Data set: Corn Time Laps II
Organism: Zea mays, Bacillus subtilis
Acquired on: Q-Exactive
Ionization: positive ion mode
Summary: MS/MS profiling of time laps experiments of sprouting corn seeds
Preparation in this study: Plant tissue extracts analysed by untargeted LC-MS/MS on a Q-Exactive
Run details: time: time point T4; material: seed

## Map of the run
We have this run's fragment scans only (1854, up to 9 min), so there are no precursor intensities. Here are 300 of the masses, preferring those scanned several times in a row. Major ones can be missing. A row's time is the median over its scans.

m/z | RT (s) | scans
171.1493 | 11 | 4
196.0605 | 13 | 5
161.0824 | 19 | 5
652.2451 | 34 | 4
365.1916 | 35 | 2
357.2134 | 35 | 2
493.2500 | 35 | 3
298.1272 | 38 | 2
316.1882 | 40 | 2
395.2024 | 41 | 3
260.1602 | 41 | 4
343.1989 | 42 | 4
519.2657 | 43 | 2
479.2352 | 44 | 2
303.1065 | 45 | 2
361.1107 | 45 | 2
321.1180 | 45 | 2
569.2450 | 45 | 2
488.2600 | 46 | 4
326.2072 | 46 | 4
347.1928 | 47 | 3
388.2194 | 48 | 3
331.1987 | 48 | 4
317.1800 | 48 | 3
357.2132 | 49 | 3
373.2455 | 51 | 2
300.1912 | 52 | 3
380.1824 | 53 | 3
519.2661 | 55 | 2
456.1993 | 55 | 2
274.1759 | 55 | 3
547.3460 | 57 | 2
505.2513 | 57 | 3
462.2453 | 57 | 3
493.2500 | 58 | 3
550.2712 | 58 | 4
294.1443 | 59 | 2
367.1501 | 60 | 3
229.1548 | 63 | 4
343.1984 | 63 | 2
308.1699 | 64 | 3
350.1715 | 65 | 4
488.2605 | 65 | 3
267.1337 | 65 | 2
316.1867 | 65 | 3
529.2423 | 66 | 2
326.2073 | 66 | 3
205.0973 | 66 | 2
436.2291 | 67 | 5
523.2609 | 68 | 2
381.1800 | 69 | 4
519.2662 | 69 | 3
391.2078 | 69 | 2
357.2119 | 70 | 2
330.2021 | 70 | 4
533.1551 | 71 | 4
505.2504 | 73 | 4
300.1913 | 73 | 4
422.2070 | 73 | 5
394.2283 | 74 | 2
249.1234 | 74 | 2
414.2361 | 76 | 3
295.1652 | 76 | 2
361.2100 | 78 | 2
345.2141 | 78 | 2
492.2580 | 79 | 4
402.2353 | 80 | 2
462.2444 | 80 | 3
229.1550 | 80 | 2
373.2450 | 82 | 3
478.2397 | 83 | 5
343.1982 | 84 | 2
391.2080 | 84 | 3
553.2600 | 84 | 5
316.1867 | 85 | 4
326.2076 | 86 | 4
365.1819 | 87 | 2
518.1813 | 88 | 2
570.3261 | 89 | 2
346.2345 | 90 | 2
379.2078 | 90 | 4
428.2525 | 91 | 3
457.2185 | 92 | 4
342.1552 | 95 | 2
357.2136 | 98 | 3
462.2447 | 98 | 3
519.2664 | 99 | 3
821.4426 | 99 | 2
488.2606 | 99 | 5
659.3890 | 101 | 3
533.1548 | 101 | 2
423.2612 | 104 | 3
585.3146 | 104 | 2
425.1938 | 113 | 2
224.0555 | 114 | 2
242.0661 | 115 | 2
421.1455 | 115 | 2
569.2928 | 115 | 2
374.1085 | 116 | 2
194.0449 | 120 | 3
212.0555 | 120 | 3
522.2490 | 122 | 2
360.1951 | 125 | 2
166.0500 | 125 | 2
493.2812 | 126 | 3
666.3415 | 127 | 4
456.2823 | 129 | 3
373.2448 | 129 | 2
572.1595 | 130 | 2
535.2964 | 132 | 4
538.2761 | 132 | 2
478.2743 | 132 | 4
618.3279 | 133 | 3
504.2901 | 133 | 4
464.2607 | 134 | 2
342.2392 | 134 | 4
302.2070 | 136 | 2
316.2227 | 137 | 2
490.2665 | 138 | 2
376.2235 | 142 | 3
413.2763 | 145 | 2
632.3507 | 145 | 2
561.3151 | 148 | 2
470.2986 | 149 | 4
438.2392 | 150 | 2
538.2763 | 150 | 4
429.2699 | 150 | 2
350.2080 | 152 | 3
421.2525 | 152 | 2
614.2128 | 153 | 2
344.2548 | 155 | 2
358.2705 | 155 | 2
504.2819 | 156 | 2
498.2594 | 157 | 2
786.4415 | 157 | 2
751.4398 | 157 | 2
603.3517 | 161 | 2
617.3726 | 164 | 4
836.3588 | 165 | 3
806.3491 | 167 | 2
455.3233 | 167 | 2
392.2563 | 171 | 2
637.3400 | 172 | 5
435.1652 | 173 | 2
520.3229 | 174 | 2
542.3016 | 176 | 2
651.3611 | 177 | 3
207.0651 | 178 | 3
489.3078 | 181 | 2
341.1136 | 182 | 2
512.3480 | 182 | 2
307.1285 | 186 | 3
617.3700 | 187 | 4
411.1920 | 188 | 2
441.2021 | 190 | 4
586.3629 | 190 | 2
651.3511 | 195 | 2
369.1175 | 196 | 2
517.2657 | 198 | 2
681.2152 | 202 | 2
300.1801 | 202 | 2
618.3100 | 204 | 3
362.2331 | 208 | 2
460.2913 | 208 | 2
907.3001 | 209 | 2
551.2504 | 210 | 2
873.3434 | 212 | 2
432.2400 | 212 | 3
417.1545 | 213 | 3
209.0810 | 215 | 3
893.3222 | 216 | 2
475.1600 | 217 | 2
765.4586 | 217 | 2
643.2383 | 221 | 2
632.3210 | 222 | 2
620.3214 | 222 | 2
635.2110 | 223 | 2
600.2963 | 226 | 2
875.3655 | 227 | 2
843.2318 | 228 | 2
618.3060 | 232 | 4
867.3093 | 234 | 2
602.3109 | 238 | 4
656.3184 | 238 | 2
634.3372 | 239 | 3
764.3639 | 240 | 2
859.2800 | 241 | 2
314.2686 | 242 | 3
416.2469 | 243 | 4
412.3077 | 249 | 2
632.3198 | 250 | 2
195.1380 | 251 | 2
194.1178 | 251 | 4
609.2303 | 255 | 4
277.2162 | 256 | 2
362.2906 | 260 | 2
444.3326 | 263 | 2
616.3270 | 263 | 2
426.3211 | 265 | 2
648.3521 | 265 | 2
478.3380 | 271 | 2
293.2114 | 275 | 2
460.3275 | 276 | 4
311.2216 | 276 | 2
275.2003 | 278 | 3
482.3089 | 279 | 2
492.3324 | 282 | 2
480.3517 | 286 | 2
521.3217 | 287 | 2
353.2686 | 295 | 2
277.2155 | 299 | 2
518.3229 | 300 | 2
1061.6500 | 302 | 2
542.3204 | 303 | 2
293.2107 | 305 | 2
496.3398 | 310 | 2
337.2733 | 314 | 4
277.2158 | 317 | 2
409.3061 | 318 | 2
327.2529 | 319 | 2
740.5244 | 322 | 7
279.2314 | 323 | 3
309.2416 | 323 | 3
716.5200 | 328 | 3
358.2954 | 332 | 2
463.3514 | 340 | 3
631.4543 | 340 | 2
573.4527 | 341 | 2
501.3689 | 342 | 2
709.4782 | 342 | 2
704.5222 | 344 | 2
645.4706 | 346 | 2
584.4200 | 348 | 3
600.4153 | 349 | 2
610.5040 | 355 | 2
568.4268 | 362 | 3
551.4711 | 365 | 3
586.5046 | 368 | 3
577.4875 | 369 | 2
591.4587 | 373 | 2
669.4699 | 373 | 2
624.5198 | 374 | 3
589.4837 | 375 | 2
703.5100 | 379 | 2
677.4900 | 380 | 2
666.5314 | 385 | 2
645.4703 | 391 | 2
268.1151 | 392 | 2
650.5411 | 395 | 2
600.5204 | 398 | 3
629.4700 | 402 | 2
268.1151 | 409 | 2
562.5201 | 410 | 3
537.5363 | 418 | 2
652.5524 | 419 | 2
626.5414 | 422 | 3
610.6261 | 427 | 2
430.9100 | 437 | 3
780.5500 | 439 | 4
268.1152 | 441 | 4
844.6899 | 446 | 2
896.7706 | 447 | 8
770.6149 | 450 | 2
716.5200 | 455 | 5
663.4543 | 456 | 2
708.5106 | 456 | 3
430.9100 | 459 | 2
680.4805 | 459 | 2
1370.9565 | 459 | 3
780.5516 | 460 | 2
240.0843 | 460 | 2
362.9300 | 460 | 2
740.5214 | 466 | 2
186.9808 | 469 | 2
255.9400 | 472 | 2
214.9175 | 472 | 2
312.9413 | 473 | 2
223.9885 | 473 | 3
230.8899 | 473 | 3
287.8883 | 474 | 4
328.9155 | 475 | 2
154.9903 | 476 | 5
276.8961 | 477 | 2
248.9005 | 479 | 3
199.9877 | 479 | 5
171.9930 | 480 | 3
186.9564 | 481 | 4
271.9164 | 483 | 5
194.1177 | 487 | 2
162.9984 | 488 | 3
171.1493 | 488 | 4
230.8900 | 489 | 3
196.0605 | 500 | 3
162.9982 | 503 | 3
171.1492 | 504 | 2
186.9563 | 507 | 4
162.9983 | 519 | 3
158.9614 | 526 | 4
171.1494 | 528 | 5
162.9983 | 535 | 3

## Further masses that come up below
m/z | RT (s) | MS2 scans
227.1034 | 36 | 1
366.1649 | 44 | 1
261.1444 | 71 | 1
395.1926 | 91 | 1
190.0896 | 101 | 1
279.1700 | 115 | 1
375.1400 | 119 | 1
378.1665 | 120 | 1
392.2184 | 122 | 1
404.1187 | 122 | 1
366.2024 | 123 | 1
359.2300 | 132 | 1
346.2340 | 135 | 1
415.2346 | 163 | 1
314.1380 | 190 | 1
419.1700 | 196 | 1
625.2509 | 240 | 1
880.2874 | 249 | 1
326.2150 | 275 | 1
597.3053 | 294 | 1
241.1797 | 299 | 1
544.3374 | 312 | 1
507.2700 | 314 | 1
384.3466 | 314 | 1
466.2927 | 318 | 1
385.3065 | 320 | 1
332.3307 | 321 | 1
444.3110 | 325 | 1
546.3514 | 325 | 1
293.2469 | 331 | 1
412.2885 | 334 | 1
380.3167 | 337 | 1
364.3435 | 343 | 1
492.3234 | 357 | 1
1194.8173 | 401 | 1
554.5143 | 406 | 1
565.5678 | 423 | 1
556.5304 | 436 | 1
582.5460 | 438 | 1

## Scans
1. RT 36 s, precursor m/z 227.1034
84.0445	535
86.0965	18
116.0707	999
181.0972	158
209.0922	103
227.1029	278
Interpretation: C10H14N2O4, seen as [M+H]+. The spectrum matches PyroGlu-Pro, O=C1CCC(C(=O)N2CCCC2C(=O)O)N1 (MSI level 2).
Annotated peaks: 227.1029 = C10H15N2O4+ (precursor); 209.0922 = C10H13N2O3+ loss of H2O; 181.0972 = C9H13N2O2+ loss of CH2O2; 116.0707 = C5H10NO2+ loss of C5H5NO2; 86.0965 = C5H12N+ loss of C5H3NO4; 84.0445 = C4H6NO+ from *C1CCC(=O)N1

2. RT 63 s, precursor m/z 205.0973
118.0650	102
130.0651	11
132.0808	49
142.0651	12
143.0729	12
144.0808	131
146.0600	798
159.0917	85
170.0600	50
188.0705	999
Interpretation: Level 2: Tryptophan | C11H12N2O2 | [M+H]+ | NC(Cc1c[nH]c2ccccc12)C(=O)O Alternative with the same formula: O=C(O)CNCc1c[nH]c2ccccc12.
Annotated peaks: 188.0705 = C11H10NO2+ loss of NH3; 170.0600 = C11H8NO+ loss of H2O + NH3; 159.0917 = C10H11N2+ loss of CH2O2; 146.0600 = C9H8NO+ loss of C2H5NO; 144.0808 = C10H10N+ loss of CH3NO2; 142.0651 = C10H8N+ loss of CH5NO2; 132.0808 = C9H10N+ loss of C2H3NO2; 130.0651 = C9H8N+ loss of C2H5NO2; 118.0650 = C8H8N+ loss of C3H5NO2

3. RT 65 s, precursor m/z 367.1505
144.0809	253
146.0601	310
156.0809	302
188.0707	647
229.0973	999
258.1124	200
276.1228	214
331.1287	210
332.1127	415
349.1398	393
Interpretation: Tentative: 1-beta-D-Glucopyranosyl-L-tryptophan (C17H22N2O7, [M+H]+), NC(Cc1cn(C2OC(CO)C(O)C(O)C2O)c2ccccc12)C(=O)O, or a close isomer.
Annotated peaks: 332.1127 = C17H18NO6+ loss of H2O + NH3; 276.1228 = C15H18NO4+ loss of C2H5NO3; 258.1124 = C15H16NO3+ loss of C2H7NO4; 229.0973 = C13H13N2O2+ loss of C4H10O5; 188.0707 = C11H10NO2+ loss of C6H13NO5; 156.0809 = C11H10N+; 146.0601 = C9H8NO+; 144.0809 = C10H10N+

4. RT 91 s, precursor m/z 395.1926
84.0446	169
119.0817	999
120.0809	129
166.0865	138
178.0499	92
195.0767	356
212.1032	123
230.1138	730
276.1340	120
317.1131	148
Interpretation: Likely Thr-Gln-Phe, CC(O)C(N)C(=O)NC(CCC(N)=O)C(=O)NC(Cc1ccccc1)C(=O)O or a close isomer (C18H26N4O6, [M+H]+).
Annotated peaks: 317.1131 = C16H17N2O5+; 276.1340 = C14H18N3O3+ loss of C4H9NO3; 230.1138 = C9H16N3O4+ loss of C9H11NO2; 212.1032 = C9H14N3O3+ loss of C9H13NO3; 195.0767 = C9H11N2O3+; 178.0499 = C9H8NO3+; 166.0865 = C9H12NO2+; 120.0809 = C8H10N+; 119.0817 = C4H11N2O2+; 84.0446 = C4H6NO+

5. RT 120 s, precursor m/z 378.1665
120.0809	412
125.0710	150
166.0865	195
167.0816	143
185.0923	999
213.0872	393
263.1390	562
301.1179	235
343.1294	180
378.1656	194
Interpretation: Tentatively Asp-Pro-Phe, NC(CC(=O)O)C(=O)N1CCCC1C(=O)NC(Cc1ccccc1)C(=O)O or a related isomer (C18H23N3O6, [M+H]+). Class: Polypeptides.
Annotated peaks: 378.1656 = C18H24N3O6+ (precursor); 343.1294 = C18H19N2O5+ loss of H2O + NH3; 301.1179 = C16H17N2O4+ loss of C2H7NO2; 263.1390 = C14H19N2O3+ loss of C4H5NO3; 213.0872 = C9H13N2O4+ loss of C9H11NO2; 185.0923 = C8H13N2O3+ loss of C10H11NO3; 167.0816 = C8H11N2O2+; 166.0865 = C9H12NO2+; 125.0710 = C6H9N2O+; 120.0809 = C8H10N+

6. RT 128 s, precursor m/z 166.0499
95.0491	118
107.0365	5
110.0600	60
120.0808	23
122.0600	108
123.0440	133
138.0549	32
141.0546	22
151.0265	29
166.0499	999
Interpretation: Tentative: Coixol (C8H7NO3, [M+H]+), COc1ccc2[nH]c(=O)oc2c1, or a close isomer.
Annotated peaks: 166.0499 = C8H8NO3+ (precursor); 151.0265 = C7H5NO3+•; 138.0549 = C7H8NO2+ loss of CO; 123.0440 = C7H7O2+ loss of HNCO; 122.0600 = C7H8NO+ loss of CO2; 110.0600 = C6H8NO+ loss of C2O2; 95.0491 = C6H7O+ loss of C2HNO2

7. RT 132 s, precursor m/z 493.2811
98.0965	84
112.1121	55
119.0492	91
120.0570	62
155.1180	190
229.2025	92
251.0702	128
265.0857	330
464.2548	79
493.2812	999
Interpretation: Tentatively O=C1C2c3cc(ccc3OC2c2ccc(O)cc2)C2CC(O)=NCCCN1CCCCNCCCN2 or a related isomer (C28H36N4O4, [M+H]+).
Chance of each structure for C28H36N4O4 [M+H]+: O=C1C2c3cc(ccc3OC2c2ccc(O)cc2)C2CC(O)=NCCCN1CCCCNCCCN2: 35%; O=C1CC2NCCCNCCCCN(CCCN1)C(=O)C=Cc1ccc(O)c(c1)Oc1ccc2cc1: 12%; O=C1CC2NCCCNCCCCN(CCCN1)C(=O)C1c3c(cccc32)OC1c1ccc(O)cc1: 11%; O=C1CC2NCCCCNCCCN(CCCN1)C(=O)C1c3cc2ccc3OC1c1ccc(O)cc1: 6%; something else: 36%
Annotated peaks: 493.2812 = C28H37N4O4+ (precursor); 464.2548 = C27H34N3O4+ loss of CH3N; 265.0857 = C17H13O3+; 251.0702 = C16H11O3+; 229.2025 = C11H25N4O+; 155.1180 = C8H15N2O+; 120.0570 = C8H8O+•; 119.0492 = C8H7O+; 112.1121 = C7H14N+; 98.0965 = C6H12N+

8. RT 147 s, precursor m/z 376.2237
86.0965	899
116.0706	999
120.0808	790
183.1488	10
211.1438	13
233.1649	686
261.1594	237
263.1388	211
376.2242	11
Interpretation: Tentatively Leu-Phe-Pro, CC(C)CC(N)C(=O)NC(Cc1ccccc1)C(=O)N1CCCC1C(=O)O or a related isomer (C20H29N3O4, [M+H]+). Class: Carboxylic acids and derivatives.
Chance of each structure for C20H29N3O4 [M+H]+: Leu-Phe-Pro, CC(C)CC(N)C(=O)NC(Cc1ccccc1)C(=O)N1CCCC1C(=O)O: 25%; Ile-Phe-Pro, CCC(C)C(N)C(=O)NC(Cc1ccccc1)C(=O)N1CCCC1C(=O)O: 9%; Phe-Leu-Pro, CC(C)CC(NC(=O)C(N)Cc1ccccc1)C(=O)N1CCCC1C(=O)O: 4%; Phe-Ile-Pro, CCC(C)C(NC(=O)C(N)Cc1ccccc1)C(=O)N1CCCC1C(=O)O: 4%; something else: 58%
Annotated peaks: 376.2242 = C20H30N3O4+ (precursor); 263.1388 = C14H19N2O3+ loss of C6H11NO; 261.1594 = C15H21N2O2+ loss of C5H9NO2; 233.1649 = C14H21N2O+ loss of C6H9NO3; 120.0808 = C8H10N+; 116.0706 = C5H10NO2+; 86.0965 = C5H12N+

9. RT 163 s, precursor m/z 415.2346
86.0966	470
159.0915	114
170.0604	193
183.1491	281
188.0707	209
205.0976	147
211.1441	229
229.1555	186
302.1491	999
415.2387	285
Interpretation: Tentatively CC(C)CC(N)C(=O)N1CCCC1C(=O)NC(Cc1c[nH]c2ccccc12)C(=O)O or a related isomer (C22H30N4O4, [M+H]+).
Chance of each structure for C22H30N4O4 [M+H]+: CC(C)CC(N)C(=O)N1CCCC1C(=O)NC(Cc1c[nH]c2ccccc12)C(=O)O: 16%; something else: 84%
Annotated peaks: 415.2387 = C22H31N4O4+ (precursor); 302.1491 = C16H20N3O3+ loss of C6H11NO; 229.1555 = C11H21N2O3+ loss of C11H10N2O; 211.1441 = C11H19N2O2+; 205.0976 = C11H13N2O2+; 188.0707 = C11H10NO2+; 183.1491 = C10H19N2O+; 170.0604 = C11H8NO+; 159.0915 = C10H11N2+; 86.0966 = C5H12N+

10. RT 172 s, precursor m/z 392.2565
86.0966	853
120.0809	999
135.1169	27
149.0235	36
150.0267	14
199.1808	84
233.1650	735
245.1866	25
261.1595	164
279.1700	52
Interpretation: Tentatively Phe-Leu-Ile, CCC(C)C(NC(=O)C(CC(C)C)NC(=O)C(N)Cc1ccccc1)C(=O)O or a related isomer (C21H33N3O4, [M+H]+). Class: Polypeptides.
Annotated peaks: 279.1700 = C15H23N2O3+ loss of C6H11NO; 261.1595 = C15H21N2O2+ loss of C6H13NO2; 233.1650 = C14H21N2O+ loss of C7H13NO3; 199.1808 = C11H23N2O+ loss of C10H11NO3; 120.0809 = C8H10N+; 86.0966 = C5H12N+

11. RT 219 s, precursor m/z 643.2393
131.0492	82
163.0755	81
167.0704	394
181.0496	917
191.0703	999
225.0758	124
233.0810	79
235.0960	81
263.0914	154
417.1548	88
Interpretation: [M+H]+, C33H38O13, COc1cc(C(=O)C(CO)Oc2c(OC)cc(C3OCC4C(c5cc(OC)c(O)c(OC)c5)OCC34)cc2OC)cc(OC)c1O, HDPP-syringaresinol [level 2].
Annotated peaks: 417.1548 = C22H25O8+; 263.0914 = C14H15O5+; 235.0960 = C13H15O4+; 233.0810 = C13H13O4+; 225.0758 = C11H13O5+ from *C(CO)C(=O)c1cc(OC)c(O)c(OC)c1; 191.0703 = C11H11O3+; 181.0496 = C9H9O4+ from *C(=O)c1cc(OC)c(O)c(OC)c1; 167.0704 = C9H11O3+; 163.0755 = C10H11O2+; 131.0492 = C9H7O+

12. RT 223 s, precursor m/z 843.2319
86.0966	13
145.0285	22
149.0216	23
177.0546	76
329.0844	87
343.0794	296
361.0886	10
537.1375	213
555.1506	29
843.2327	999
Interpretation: [M+Na]+ of C38H44O20: Smiglaside C (Not validated), COc1cc(C=CC(=O)OCC2OC(CO)(OC3OC(COC(C)=O)C(OC(C)=O)C(O)C3OC(C)=O)C(OC(=O)C=Cc3ccc(O)c(OC)c3)C2O)ccc1O, or an isomer much like it.
Chance of each structure for C38H44O20 [M+Na]+: Smiglaside C (Not validated), COc1cc(C=CC(=O)OCC2OC(CO)(OC3OC(COC(C)=O)C(OC(C)=O)C(O)C3OC(C)=O)C(OC(=O)C=Cc3ccc(O)c(OC)c3)C2O)ccc1O: 42%; COc1cc(C=CC(=O)OCC2OC(COC(C)=O)(OC3OC(COC(C)=O)C(O)C(O)C3OC(C)=O)C(OC(=O)C=Cc3ccc(O)c(OC)c3)C2O)ccc1O: 4%; something else: 54%
Annotated peaks: 843.2327 = C38H44NaO20+ (precursor); 343.0794 = C16H16NaO7+; 329.0844 = C12H18NaO9+; 177.0546 = C10H9O3+; 149.0216 = C6H6NaO3+; 145.0285 = C9H5O2+

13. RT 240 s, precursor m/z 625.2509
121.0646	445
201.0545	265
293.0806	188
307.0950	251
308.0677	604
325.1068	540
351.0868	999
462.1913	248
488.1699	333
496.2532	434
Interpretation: Likely Grossamide or its isomer, COc1cc(C2Oc3c(OC)cc(C=CC(=O)NCCc4ccc(O)cc4)cc3C2C(=O)NCCc2ccc(O)cc2)ccc1O or a close isomer (C36H36N2O8, [M+H]+). Class: 2-arylbenzofuran flavonoids.
Chance of each structure for C36H36N2O8 [M+H]+: Grossamide or its isomer, COc1cc(C2Oc3c(OC)cc(C=CC(=O)NCCc4ccc(O)cc4)cc3C2C(=O)NCCc2ccc(O)cc2)ccc1O: 35%; COc1cc(C=C(C(=O)NCCc2ccc(O)cc2)C(=Cc2ccc(O)c(OC)c2)C(=O)NCCc2ccc(O)cc2)ccc1O: 5%; COc1cc(O)cc(C2Oc3c(OC)cc(C=CC(=O)NCCc4ccc(O)cc4)cc3C2C(=O)NCCc2ccc(O)cc2)c1: 3%; something else: 57%
Annotated peaks: 496.2532 = C35H32N2O+•; 488.1699 = C28H26NO7+ loss of C8H11NO; 462.1913 = C27H28NO6+ loss of C9H9NO2; 351.0868 = C20H15O6+; 325.1068 = C19H17O5+; 308.0677 = C18H12O5+•; 307.0950 = C19H15O4+; 293.0806 = C18H13O4+; 201.0545 = C12H9O3+; 121.0646 = C8H9O+

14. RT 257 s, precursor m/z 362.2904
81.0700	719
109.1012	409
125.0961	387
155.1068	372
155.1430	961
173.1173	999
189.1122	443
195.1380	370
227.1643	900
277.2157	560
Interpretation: A weak lead: FA 19:1;O3, C19H36O5, [M+NH4]+.
Annotated peaks: 277.2157 = C18H29O2+; 195.1380 = C12H19O2+; 189.1122 = C9H17O4+ loss of C10H23NO; 173.1173 = C9H17O3+ loss of C10H23NO2; 155.1430 = C10H19O+; 155.1068 = C9H15O2+; 125.0961 = C8H13O+; 109.1012 = C8H13+; 81.0700 = C6H9+

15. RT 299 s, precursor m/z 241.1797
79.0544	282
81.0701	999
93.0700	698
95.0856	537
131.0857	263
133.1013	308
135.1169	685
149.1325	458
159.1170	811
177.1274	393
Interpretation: A weak lead: FA 12:2;O ethyl ester, C14H24O3, [M+H]+.
Annotated peaks: 177.1274 = C12H17O+; 159.1170 = C12H15+; 149.1325 = C11H17+ loss of C3H8O3; 135.1169 = C10H15+ loss of C4H10O3; 131.0857 = C10H11+; 95.0856 = C7H11+ loss of C7H14O3; 93.0700 = C7H9+ loss of C7H16O3; 81.0701 = C6H9+ loss of C8H16O3; 79.0544 = C6H7+ loss of C8H18O3

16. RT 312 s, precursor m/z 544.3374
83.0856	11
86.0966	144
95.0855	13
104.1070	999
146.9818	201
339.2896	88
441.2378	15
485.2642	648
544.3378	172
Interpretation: LPC 18:1, C26H52NO7P, [M+Na]+ (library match).
Annotated peaks: 544.3378 = C26H52NNaO7P+ (precursor); 485.2642 = C23H43NaO7P+ loss of C3H9N; 441.2378 = C21H39NaO6P+ loss of C5H13NO; 339.2896 = C21H39O3+; 146.9818 = C2H5NaO4P+; 104.1070 = C5H14NO+; 95.0855 = C7H11+; 86.0966 = C5H12N+; 83.0856 = C6H11+

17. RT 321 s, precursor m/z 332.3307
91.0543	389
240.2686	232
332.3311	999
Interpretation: [M]+ of C23H42N: Benzyl-dimethyl-tetradecylammonium, CCCCCCCCCCCCCC[N+](C)(C)Cc1ccccc1, or an isomer much like it.
Annotated peaks: 332.3311 = C23H42N+ (precursor); 240.2686 = C16H34N+ loss of C7H8; 91.0543 = C7H7+

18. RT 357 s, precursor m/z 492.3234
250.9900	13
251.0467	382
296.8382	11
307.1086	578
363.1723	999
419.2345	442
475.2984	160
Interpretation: Tentatively bis(2,4-ditert-butylphenyl) hydrogen phosphate, CC(C)(C)c1ccc(OP(=O)(O)Oc2ccc(C(C)(C)C)cc2C(C)(C)C)c(C(C)(C)C)c1 (C28H43O4P, [M+NH4]+).
Chance of each structure for C28H43O4P [M+NH4]+: bis(2,4-ditert-butylphenyl) hydrogen phosphate, CC(C)(C)c1ccc(OP(=O)(O)Oc2ccc(C(C)(C)C)cc2C(C)(C)C)c(C(C)(C)C)c1: 64%; bis(2,6-ditert-butylphenyl) hydrogen phosphate, CC(C)(C)c1cccc(C(C)(C)C)c1OP(=O)(O)Oc1c(C(C)(C)C)cccc1C(C)(C)C: 4%; bis(3,5-ditert-butylphenyl) hydrogen phosphate, CC(C)(C)c1cc(OP(=O)(O)Oc2cc(C(C)(C)C)cc(C(C)(C)C)c2)cc(C(C)(C)C)c1: 3%; something else: 29%
Annotated peaks: 475.2984 = C28H44O4P+ loss of NH3; 419.2345 = C24H36O4P+ loss of C4H11N; 363.1723 = C20H28O4P+ loss of C8H19N; 307.1086 = C16H20O4P+ loss of C12H27N; 251.0467 = C12H12O4P+

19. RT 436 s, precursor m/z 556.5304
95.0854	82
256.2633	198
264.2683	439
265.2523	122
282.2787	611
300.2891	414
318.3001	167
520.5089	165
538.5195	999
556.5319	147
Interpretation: Probably Cer 34:0;O3, C34H69NO4, as [M+H]+.
Annotated peaks: 556.5319 = C34H70NO4+ (precursor); 538.5195 = C34H68NO3+ loss of H2O; 520.5089 = C34H66NO2+ loss of 2 H2O; 318.3001 = C18H40NO3+; 300.2891 = C18H38NO2+; 282.2787 = C18H36NO+; 265.2523 = C18H33O+; 264.2683 = C18H34N+; 256.2633 = C16H34NO+; 95.0854 = C7H11+

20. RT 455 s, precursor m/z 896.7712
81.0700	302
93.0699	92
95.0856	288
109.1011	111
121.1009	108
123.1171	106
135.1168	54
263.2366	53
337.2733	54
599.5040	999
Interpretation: Lipid: TG 54:6 (C57H98O6, [M+NH4]+).
Annotated peaks: 599.5040 = C39H67O4+; 337.2733 = C21H37O3+; 263.2366 = C18H31O+; 135.1168 = C10H15+; 123.1171 = C9H15+; 121.1009 = C9H13+; 109.1011 = C8H13+; 95.0856 = C7H11+; 93.0699 = C7H9+; 81.0700 = C6H9+

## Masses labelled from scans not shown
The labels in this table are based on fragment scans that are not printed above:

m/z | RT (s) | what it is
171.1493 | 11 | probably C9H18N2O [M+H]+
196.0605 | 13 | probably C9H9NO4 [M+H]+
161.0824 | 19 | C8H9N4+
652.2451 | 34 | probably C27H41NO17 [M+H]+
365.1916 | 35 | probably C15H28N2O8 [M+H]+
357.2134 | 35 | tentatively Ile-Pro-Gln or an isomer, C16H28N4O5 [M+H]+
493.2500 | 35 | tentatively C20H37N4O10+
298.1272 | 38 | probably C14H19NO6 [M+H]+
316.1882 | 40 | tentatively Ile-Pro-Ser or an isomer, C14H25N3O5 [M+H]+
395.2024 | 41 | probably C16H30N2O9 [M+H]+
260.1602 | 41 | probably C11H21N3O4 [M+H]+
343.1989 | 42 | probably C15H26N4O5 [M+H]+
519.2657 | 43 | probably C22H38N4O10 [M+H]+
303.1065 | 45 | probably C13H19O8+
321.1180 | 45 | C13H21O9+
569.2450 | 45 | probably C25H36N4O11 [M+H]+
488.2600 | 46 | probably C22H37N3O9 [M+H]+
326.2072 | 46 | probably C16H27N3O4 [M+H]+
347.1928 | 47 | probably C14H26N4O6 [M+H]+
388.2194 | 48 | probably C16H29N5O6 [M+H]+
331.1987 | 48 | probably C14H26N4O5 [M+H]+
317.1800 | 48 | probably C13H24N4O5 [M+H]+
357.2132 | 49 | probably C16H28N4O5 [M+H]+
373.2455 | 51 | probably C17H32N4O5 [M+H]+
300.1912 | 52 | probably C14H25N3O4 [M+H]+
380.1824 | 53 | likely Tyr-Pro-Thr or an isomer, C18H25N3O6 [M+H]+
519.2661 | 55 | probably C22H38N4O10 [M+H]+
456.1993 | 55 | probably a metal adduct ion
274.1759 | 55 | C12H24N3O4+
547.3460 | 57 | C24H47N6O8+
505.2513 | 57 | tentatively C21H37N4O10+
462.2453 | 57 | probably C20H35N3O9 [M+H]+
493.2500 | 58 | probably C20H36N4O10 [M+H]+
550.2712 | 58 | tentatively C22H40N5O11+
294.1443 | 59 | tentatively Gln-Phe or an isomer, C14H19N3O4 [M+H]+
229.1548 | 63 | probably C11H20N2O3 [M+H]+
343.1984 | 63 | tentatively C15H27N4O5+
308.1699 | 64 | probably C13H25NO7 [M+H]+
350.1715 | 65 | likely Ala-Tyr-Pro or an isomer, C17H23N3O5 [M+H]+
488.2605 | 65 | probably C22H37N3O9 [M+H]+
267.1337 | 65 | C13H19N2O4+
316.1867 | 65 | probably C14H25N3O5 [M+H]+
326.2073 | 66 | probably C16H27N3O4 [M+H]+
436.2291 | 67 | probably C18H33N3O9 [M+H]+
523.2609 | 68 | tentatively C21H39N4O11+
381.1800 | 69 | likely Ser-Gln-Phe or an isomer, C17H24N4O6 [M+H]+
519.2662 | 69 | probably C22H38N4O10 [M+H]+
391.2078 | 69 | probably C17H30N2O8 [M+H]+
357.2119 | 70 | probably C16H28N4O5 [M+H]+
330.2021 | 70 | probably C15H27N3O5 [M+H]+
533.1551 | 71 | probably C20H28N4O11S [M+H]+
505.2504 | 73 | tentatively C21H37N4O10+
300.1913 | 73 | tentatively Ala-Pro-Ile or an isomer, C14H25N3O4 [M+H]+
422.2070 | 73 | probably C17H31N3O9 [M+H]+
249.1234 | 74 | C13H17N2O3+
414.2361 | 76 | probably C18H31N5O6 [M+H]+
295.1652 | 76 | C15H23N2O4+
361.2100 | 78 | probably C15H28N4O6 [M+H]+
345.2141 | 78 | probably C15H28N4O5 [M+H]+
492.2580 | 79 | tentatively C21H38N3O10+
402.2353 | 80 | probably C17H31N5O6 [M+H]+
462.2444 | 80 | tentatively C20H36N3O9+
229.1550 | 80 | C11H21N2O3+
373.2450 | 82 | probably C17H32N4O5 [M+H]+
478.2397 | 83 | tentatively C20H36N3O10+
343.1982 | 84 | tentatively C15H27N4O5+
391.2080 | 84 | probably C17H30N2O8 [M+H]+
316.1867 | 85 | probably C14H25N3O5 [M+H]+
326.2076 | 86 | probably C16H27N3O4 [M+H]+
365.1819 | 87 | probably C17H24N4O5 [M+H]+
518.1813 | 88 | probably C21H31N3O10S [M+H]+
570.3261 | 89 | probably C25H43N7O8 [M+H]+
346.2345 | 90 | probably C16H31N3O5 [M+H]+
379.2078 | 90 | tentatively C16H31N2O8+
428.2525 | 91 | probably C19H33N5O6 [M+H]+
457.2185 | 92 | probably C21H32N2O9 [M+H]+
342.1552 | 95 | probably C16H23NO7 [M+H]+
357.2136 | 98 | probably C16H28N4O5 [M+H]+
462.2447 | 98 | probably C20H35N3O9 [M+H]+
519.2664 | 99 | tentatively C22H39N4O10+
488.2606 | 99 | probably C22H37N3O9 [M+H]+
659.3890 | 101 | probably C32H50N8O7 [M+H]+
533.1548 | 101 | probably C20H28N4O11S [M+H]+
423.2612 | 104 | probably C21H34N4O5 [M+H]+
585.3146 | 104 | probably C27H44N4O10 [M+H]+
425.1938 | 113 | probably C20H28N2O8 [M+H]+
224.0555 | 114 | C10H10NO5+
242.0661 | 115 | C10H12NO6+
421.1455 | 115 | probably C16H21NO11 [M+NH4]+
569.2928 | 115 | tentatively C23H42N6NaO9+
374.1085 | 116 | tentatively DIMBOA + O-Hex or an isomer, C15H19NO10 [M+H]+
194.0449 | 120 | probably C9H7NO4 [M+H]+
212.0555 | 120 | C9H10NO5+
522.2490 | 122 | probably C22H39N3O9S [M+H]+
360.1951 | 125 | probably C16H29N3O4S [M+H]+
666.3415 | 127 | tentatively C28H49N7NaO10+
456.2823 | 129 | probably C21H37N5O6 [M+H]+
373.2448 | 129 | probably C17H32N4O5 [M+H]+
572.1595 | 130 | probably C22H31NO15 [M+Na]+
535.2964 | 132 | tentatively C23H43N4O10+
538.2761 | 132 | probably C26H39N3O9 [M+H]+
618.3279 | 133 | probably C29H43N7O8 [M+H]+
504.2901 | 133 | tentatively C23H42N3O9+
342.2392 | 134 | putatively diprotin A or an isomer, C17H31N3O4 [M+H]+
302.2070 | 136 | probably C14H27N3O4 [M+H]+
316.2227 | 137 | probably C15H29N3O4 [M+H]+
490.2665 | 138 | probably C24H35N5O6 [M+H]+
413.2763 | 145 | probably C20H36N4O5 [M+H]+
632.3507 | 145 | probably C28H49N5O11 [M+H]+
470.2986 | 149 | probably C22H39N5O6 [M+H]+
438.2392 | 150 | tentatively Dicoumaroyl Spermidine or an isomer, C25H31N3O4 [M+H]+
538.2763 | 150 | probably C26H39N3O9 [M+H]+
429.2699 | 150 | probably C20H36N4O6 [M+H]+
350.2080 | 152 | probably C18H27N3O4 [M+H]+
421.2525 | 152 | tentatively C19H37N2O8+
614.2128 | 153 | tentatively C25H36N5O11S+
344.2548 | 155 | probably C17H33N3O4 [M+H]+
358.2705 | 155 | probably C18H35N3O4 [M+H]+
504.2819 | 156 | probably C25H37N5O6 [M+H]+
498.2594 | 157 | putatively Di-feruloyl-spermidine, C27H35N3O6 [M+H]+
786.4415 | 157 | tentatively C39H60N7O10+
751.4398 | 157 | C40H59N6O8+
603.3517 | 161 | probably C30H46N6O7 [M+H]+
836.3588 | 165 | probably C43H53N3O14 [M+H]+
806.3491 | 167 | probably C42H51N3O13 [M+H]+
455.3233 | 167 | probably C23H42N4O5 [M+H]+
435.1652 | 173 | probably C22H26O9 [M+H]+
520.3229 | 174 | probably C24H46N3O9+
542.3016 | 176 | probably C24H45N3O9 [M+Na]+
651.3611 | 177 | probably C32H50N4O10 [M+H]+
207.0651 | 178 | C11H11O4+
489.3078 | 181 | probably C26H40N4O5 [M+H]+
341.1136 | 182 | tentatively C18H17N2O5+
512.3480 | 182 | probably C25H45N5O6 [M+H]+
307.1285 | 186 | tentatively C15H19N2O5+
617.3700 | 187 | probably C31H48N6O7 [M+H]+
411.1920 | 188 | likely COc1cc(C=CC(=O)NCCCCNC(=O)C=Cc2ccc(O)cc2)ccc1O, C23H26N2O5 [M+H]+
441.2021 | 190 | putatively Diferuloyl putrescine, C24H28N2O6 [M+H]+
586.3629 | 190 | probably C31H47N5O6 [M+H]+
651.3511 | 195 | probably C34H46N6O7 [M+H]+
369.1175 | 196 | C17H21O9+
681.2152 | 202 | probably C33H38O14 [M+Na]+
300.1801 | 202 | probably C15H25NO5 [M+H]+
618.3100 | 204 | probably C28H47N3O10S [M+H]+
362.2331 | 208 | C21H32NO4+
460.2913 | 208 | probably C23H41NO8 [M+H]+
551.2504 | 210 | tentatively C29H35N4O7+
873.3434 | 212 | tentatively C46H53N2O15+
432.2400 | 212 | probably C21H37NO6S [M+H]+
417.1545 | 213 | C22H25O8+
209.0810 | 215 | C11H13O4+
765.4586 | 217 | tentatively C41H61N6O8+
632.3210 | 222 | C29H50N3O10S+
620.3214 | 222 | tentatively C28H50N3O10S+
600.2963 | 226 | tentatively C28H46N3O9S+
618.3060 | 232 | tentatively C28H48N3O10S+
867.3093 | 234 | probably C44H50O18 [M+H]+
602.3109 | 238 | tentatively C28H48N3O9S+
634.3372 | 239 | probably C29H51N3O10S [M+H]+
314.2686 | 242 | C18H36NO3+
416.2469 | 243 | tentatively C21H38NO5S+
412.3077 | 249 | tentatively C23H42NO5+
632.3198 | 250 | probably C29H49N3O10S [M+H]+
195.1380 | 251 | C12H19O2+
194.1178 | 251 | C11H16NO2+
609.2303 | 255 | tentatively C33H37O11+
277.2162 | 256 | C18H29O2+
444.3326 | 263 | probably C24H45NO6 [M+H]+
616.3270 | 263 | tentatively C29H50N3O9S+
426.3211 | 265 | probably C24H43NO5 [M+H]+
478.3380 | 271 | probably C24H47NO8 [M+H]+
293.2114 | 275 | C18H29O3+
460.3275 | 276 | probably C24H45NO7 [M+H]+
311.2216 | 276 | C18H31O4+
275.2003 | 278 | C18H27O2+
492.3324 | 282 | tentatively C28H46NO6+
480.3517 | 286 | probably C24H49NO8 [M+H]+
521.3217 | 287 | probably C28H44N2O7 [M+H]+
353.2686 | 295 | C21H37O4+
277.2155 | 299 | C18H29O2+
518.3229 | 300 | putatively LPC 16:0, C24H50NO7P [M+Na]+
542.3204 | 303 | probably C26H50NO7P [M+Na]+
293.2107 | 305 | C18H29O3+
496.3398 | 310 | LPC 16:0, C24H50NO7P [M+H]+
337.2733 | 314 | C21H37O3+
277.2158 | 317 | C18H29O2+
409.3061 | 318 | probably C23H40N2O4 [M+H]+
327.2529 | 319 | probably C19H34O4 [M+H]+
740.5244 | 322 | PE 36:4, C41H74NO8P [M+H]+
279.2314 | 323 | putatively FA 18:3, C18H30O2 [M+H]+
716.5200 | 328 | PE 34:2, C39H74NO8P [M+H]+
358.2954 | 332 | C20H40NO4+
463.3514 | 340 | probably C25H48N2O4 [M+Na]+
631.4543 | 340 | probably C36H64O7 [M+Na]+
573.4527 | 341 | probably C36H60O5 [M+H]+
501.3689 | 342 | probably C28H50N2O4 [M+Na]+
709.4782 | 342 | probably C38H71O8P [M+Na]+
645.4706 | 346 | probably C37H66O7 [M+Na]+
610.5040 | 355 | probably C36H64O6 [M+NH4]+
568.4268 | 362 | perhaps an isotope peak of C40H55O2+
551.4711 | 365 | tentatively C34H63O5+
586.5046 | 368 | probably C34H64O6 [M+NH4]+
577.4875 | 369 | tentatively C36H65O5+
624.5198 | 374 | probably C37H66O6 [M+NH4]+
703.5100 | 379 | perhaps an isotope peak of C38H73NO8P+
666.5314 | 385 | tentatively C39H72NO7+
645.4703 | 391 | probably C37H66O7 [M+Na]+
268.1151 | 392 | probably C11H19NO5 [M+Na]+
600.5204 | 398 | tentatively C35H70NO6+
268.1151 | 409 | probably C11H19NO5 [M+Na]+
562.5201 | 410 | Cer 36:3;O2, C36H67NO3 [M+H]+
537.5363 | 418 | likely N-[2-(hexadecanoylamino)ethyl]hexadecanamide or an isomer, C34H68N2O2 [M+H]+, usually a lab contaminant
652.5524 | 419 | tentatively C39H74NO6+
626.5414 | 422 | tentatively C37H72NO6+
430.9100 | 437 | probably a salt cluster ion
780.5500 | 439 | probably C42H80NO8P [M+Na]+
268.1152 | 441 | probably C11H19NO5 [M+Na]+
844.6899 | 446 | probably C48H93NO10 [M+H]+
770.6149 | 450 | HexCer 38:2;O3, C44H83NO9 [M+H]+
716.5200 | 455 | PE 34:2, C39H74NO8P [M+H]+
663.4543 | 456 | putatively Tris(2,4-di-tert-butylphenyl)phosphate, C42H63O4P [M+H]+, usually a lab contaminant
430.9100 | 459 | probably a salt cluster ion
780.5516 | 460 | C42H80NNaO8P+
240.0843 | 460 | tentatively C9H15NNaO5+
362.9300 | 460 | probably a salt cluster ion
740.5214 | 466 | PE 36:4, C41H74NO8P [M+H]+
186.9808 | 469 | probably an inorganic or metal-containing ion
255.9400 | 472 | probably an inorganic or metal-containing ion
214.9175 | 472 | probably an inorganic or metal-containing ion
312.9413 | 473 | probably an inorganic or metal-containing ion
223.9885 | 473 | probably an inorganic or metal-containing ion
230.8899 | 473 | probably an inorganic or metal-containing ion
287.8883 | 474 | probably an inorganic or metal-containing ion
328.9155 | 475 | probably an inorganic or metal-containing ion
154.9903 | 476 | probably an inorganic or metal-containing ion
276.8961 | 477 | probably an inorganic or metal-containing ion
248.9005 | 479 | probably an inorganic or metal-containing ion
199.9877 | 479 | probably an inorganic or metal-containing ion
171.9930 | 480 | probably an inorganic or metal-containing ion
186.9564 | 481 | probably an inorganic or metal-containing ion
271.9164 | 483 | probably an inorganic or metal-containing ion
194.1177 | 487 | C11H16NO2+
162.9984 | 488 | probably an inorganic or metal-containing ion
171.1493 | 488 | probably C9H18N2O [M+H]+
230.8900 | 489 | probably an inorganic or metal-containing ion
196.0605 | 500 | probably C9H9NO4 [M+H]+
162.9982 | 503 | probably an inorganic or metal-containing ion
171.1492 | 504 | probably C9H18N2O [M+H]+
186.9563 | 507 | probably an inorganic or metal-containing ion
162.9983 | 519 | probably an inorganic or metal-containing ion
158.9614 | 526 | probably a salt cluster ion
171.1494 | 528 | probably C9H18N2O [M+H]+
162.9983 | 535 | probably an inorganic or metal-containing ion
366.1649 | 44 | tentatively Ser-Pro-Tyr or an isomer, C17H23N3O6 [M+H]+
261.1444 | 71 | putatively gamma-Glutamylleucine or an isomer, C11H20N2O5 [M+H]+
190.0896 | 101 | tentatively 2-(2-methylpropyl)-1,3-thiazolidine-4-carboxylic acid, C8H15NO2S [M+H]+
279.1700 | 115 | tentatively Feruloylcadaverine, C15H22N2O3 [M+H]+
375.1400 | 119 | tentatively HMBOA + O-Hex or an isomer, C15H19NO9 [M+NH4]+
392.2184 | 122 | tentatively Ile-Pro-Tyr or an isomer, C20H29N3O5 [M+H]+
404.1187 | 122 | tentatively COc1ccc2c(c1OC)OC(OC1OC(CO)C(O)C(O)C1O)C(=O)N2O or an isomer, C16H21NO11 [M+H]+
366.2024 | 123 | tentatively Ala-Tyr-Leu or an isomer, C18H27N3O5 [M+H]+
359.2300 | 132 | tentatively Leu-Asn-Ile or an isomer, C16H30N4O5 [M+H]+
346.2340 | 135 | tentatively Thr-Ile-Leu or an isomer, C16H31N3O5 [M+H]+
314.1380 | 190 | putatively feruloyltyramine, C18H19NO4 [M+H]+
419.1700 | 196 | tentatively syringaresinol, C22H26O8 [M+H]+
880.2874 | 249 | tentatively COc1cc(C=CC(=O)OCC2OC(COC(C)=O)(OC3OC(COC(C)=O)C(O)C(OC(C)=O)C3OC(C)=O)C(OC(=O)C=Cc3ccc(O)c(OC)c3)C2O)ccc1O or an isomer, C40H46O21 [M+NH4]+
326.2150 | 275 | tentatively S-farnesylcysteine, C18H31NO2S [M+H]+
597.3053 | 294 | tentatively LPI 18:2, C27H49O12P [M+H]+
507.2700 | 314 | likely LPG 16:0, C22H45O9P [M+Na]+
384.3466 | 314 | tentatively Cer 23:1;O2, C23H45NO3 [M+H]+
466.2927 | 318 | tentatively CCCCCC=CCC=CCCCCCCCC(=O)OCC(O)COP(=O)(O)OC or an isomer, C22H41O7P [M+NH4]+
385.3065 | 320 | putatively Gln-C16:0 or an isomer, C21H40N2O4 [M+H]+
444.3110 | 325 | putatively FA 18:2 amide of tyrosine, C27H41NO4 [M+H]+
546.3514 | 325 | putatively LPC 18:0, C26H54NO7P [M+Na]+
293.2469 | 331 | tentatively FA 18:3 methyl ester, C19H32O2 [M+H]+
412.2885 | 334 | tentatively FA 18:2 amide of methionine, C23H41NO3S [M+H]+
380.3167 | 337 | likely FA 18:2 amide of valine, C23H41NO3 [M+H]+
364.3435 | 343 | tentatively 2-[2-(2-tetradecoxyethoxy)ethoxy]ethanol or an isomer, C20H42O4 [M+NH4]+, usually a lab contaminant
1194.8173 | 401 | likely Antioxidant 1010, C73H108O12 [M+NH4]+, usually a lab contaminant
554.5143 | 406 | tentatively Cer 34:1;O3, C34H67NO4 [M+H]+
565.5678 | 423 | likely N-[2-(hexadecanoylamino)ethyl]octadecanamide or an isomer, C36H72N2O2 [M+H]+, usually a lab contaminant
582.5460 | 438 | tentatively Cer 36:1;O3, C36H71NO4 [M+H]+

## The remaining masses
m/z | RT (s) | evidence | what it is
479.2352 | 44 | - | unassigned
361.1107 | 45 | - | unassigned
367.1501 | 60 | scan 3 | tentatively 1-beta-D-Glucopyranosyl-L-tryptophan or an isomer, C17H22N2O7 [M+H]+
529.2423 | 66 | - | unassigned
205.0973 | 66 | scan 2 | putatively Tryptophan or an isomer, C11H12N2O2 [M+H]+
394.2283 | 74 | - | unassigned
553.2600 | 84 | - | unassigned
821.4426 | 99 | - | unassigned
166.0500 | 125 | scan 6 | tentatively Coixol or an isomer, C8H7NO3 [M+H]+
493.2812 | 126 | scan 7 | tentatively O=C1C2c3cc(ccc3OC2c2ccc(O)cc2)C2CC(O)=NCCCN1CCCCNCCCN2 or an isomer, C28H36N4O4 [M+H]+
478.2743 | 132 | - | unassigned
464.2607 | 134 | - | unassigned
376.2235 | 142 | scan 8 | tentatively Leu-Phe-Pro or an isomer, C20H29N3O4 [M+H]+
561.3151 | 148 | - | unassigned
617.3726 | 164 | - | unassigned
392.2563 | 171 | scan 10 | tentatively Phe-Leu-Ile or an isomer, C21H33N3O4 [M+H]+
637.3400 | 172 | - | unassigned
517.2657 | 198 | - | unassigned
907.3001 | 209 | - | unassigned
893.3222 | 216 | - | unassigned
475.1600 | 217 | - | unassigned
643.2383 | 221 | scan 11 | putatively HDPP-syringaresinol, C33H38O13 [M+H]+
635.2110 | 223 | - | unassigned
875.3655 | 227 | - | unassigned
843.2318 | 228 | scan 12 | Smiglaside C (Not validated) or an isomer, C38H44O20 [M+Na]+
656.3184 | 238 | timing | probably [M+Na]+ of the molecule that gives 634.3372 (C29H51N3O10S)
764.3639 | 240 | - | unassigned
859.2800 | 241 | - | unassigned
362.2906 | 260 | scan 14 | tentatively FA 19:1;O3, C19H36O5 [M+NH4]+
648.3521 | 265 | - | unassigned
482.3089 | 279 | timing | probably [M+Na]+ of the molecule that gives 460.3275 (C24H45NO7)
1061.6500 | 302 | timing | probably [2M+Na]+ of the molecule that gives 542.3204 (C26H50NO7P)
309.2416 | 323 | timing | probably [M+H-H2O]+ of the molecule that gives 327.2529 (C19H34O4)
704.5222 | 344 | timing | probably [M+NH4]+ of the molecule that gives 709.4782 (C38H71O8P)
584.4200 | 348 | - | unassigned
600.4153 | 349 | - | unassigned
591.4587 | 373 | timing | probably [M+Na]+ of the molecule that gives 586.5046 (C34H64O6)
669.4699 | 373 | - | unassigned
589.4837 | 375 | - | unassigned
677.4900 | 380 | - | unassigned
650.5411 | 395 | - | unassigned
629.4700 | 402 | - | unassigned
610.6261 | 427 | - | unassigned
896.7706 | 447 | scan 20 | TG 54:6, C57H98O6 [M+NH4]+
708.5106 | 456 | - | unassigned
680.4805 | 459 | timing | probably [M+NH4]+ of the molecule that gives 663.4543 (putatively Tris(2,4-di-tert-butylphenyl)phosphate), usually a lab contaminant
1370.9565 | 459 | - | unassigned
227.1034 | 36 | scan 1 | putatively PyroGlu-Pro, C10H14N2O4 [M+H]+
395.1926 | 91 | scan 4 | likely Thr-Gln-Phe or an isomer, C18H26N4O6 [M+H]+
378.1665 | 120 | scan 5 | tentatively Asp-Pro-Phe or an isomer, C18H23N3O6 [M+H]+
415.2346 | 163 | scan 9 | tentatively CC(C)CC(N)C(=O)N1CCCC1C(=O)NC(Cc1c[nH]c2ccccc12)C(=O)O or an isomer, C22H30N4O4 [M+H]+
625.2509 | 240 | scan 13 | likely Grossamide or its isomer, C36H36N2O8 [M+H]+
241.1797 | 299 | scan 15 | tentatively FA 12:2;O ethyl ester, C14H24O3 [M+H]+
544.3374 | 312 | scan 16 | putatively LPC 18:1, C26H52NO7P [M+Na]+
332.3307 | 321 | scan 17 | Benzyl-dimethyl-tetradecylammonium or an isomer, C23H42N [M]+, usually a lab contaminant
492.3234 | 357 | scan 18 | tentatively bis(2,4-ditert-butylphenyl) hydrogen phosphate, C28H43O4P [M+NH4]+, usually a lab contaminant
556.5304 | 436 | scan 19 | likely Cer 34:0;O3, C34H69NO4 [M+H]+

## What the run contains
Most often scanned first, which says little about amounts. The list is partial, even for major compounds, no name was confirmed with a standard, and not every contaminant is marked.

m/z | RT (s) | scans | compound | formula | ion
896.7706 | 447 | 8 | TG 54:6 | C57H98O6 | [M+NH4]+
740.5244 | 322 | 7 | PE 36:4 | C41H74NO8P | [M+H]+
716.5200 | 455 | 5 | PE 34:2 | C39H74NO8P | [M+H]+
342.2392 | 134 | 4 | putatively diprotin A or an isomer | C17H31N3O4 | [M+H]+
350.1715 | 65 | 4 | likely Ala-Tyr-Pro or an isomer | C17H23N3O5 | [M+H]+
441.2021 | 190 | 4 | putatively Diferuloyl putrescine | C24H28N2O6 | [M+H]+
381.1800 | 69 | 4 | likely Ser-Gln-Phe or an isomer | C17H24N4O6 | [M+H]+
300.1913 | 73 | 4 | tentatively Ala-Pro-Ile or an isomer | C14H25N3O4 | [M+H]+
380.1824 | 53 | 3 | likely Tyr-Pro-Thr or an isomer | C18H25N3O6 | [M+H]+
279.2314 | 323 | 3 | putatively FA 18:3 | C18H30O2 | [M+H]+
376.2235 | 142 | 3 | tentatively Leu-Phe-Pro or an isomer | C20H29N3O4 | [M+H]+
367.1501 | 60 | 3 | tentatively 1-beta-D-Glucopyranosyl-L-tryptophan or an isomer | C17H22N2O7 | [M+H]+
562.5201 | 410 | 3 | Cer 36:3;O2 | C36H67NO3 | [M+H]+
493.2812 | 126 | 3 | tentatively O=C1C2c3cc(ccc3OC2c2ccc(O)cc2)C2CC(O)=NCCCN1CCCCNCCCN2 or an isomer | C28H36N4O4 | [M+H]+
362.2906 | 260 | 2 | tentatively FA 19:1;O3 | C19H36O5 | [M+NH4]+
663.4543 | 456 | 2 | putatively Tris(2,4-di-tert-butylphenyl)phosphate, usually a lab contaminant | C42H63O4P | [M+H]+
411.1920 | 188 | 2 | likely COc1cc(C=CC(=O)NCCCCNC(=O)C=Cc2ccc(O)cc2)ccc1O | C23H26N2O5 | [M+H]+
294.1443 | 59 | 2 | tentatively Gln-Phe or an isomer | C14H19N3O4 | [M+H]+
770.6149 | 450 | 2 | HexCer 38:2;O3 | C44H83NO9 | [M+H]+
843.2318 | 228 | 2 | Smiglaside C (Not validated) or an isomer | C38H44O20 | [M+Na]+
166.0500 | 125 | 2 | tentatively Coixol or an isomer | C8H7NO3 | [M+H]+
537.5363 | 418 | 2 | likely N-[2-(hexadecanoylamino)ethyl]hexadecanamide or an isomer, usually a lab contaminant | C34H68N2O2 | [M+H]+
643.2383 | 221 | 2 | putatively HDPP-syringaresinol | C33H38O13 | [M+H]+
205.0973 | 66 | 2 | putatively Tryptophan or an isomer | C11H12N2O2 | [M+H]+
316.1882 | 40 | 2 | tentatively Ile-Pro-Ser or an isomer | C14H25N3O5 | [M+H]+
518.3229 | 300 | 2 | putatively LPC 16:0 | C24H50NO7P | [M+Na]+
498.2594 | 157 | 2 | putatively Di-feruloyl-spermidine | C27H35N3O6 | [M+H]+
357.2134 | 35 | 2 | tentatively Ile-Pro-Gln or an isomer | C16H28N4O5 | [M+H]+
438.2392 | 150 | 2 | tentatively Dicoumaroyl Spermidine or an isomer | C25H31N3O4 | [M+H]+
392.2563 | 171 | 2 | tentatively Phe-Leu-Ile or an isomer | C21H33N3O4 | [M+H]+
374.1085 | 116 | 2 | tentatively DIMBOA + O-Hex or an isomer | C15H19NO10 | [M+H]+
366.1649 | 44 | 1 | tentatively Ser-Pro-Tyr or an isomer | C17H23N3O6 | [M+H]+
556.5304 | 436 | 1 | likely Cer 34:0;O3 | C34H69NO4 | [M+H]+
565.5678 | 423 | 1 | likely N-[2-(hexadecanoylamino)ethyl]octadecanamide or an isomer, usually a lab contaminant | C36H72N2O2 | [M+H]+
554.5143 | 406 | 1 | tentatively Cer 34:1;O3 | C34H67NO4 | [M+H]+
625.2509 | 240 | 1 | likely Grossamide or its isomer | C36H36N2O8 | [M+H]+
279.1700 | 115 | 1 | tentatively Feruloylcadaverine | C15H22N2O3 | [M+H]+
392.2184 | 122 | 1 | tentatively Ile-Pro-Tyr or an isomer | C20H29N3O5 | [M+H]+
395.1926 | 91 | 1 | likely Thr-Gln-Phe or an isomer | C18H26N4O6 | [M+H]+
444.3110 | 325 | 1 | putatively FA 18:2 amide of tyrosine | C27H41NO4 | [M+H]+
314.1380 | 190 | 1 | putatively feruloyltyramine | C18H19NO4 | [M+H]+
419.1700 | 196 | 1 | tentatively syringaresinol | C22H26O8 | [M+H]+
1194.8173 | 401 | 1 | likely Antioxidant 1010, usually a lab contaminant | C73H108O12 | [M+NH4]+
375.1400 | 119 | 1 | tentatively HMBOA + O-Hex or an isomer | C15H19NO9 | [M+NH4]+
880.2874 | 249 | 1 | tentatively COc1cc(C=CC(=O)OCC2OC(COC(C)=O)(OC3OC(COC(C)=O)C(O)C(OC(C)=O)C3OC(C)=O)C(OC(=O)C=Cc3ccc(O)c(OC)c3)C2O)ccc1O or an isomer | C40H46O21 | [M+NH4]+
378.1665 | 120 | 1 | tentatively Asp-Pro-Phe or an isomer | C18H23N3O6 | [M+H]+
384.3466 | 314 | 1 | tentatively Cer 23:1;O2 | C23H45NO3 | [M+H]+
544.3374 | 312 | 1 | putatively LPC 18:1 | C26H52NO7P | [M+Na]+
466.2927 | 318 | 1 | tentatively CCCCCC=CCC=CCCCCCCCC(=O)OCC(O)COP(=O)(O)OC or an isomer | C22H41O7P | [M+NH4]+
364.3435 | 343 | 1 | tentatively 2-[2-(2-tetradecoxyethoxy)ethoxy]ethanol or an isomer, usually a lab contaminant | C20H42O4 | [M+NH4]+
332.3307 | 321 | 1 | Benzyl-dimethyl-tetradecylammonium or an isomer, usually a lab contaminant | C23H42N | [M]+
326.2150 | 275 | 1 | tentatively S-farnesylcysteine | C18H31NO2S | [M+H]+
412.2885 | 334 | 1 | tentatively FA 18:2 amide of methionine | C23H41NO3S | [M+H]+
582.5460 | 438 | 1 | tentatively Cer 36:1;O3 | C36H71NO4 | [M+H]+
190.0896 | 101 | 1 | tentatively 2-(2-methylpropyl)-1,3-thiazolidine-4-carboxylic acid | C8H15NO2S | [M+H]+
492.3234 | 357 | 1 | tentatively bis(2,4-ditert-butylphenyl) hydrogen phosphate, usually a lab contaminant | C28H43O4P | [M+NH4]+
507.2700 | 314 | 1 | likely LPG 16:0 | C22H45O9P | [M+Na]+
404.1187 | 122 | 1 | tentatively COc1ccc2c(c1OC)OC(OC1OC(CO)C(O)C(O)C1O)C(=O)N2O or an isomer | C16H21NO11 | [M+H]+
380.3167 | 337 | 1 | likely FA 18:2 amide of valine | C23H41NO3 | [M+H]+
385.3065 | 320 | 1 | putatively Gln-C16:0 or an isomer | C21H40N2O4 | [M+H]+
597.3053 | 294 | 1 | tentatively LPI 18:2 | C27H49O12P | [M+H]+
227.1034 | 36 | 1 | putatively PyroGlu-Pro | C10H14N2O4 | [M+H]+
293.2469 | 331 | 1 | tentatively FA 18:3 methyl ester | C19H32O2 | [M+H]+
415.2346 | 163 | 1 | tentatively CC(C)CC(N)C(=O)N1CCCC1C(=O)NC(Cc1c[nH]c2ccccc12)C(=O)O or an isomer | C22H30N4O4 | [M+H]+
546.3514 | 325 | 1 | putatively LPC 18:0 | C26H54NO7P | [M+Na]+
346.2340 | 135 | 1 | tentatively Thr-Ile-Leu or an isomer | C16H31N3O5 | [M+H]+
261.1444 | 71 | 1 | putatively gamma-Glutamylleucine or an isomer | C11H20N2O5 | [M+H]+
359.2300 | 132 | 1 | tentatively Leu-Asn-Ile or an isomer | C16H30N4O5 | [M+H]+
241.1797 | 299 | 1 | tentatively FA 12:2;O ethyl ester | C14H24O3 | [M+H]+
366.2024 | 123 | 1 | tentatively Ala-Tyr-Leu or an isomer | C18H27N3O5 | [M+H]+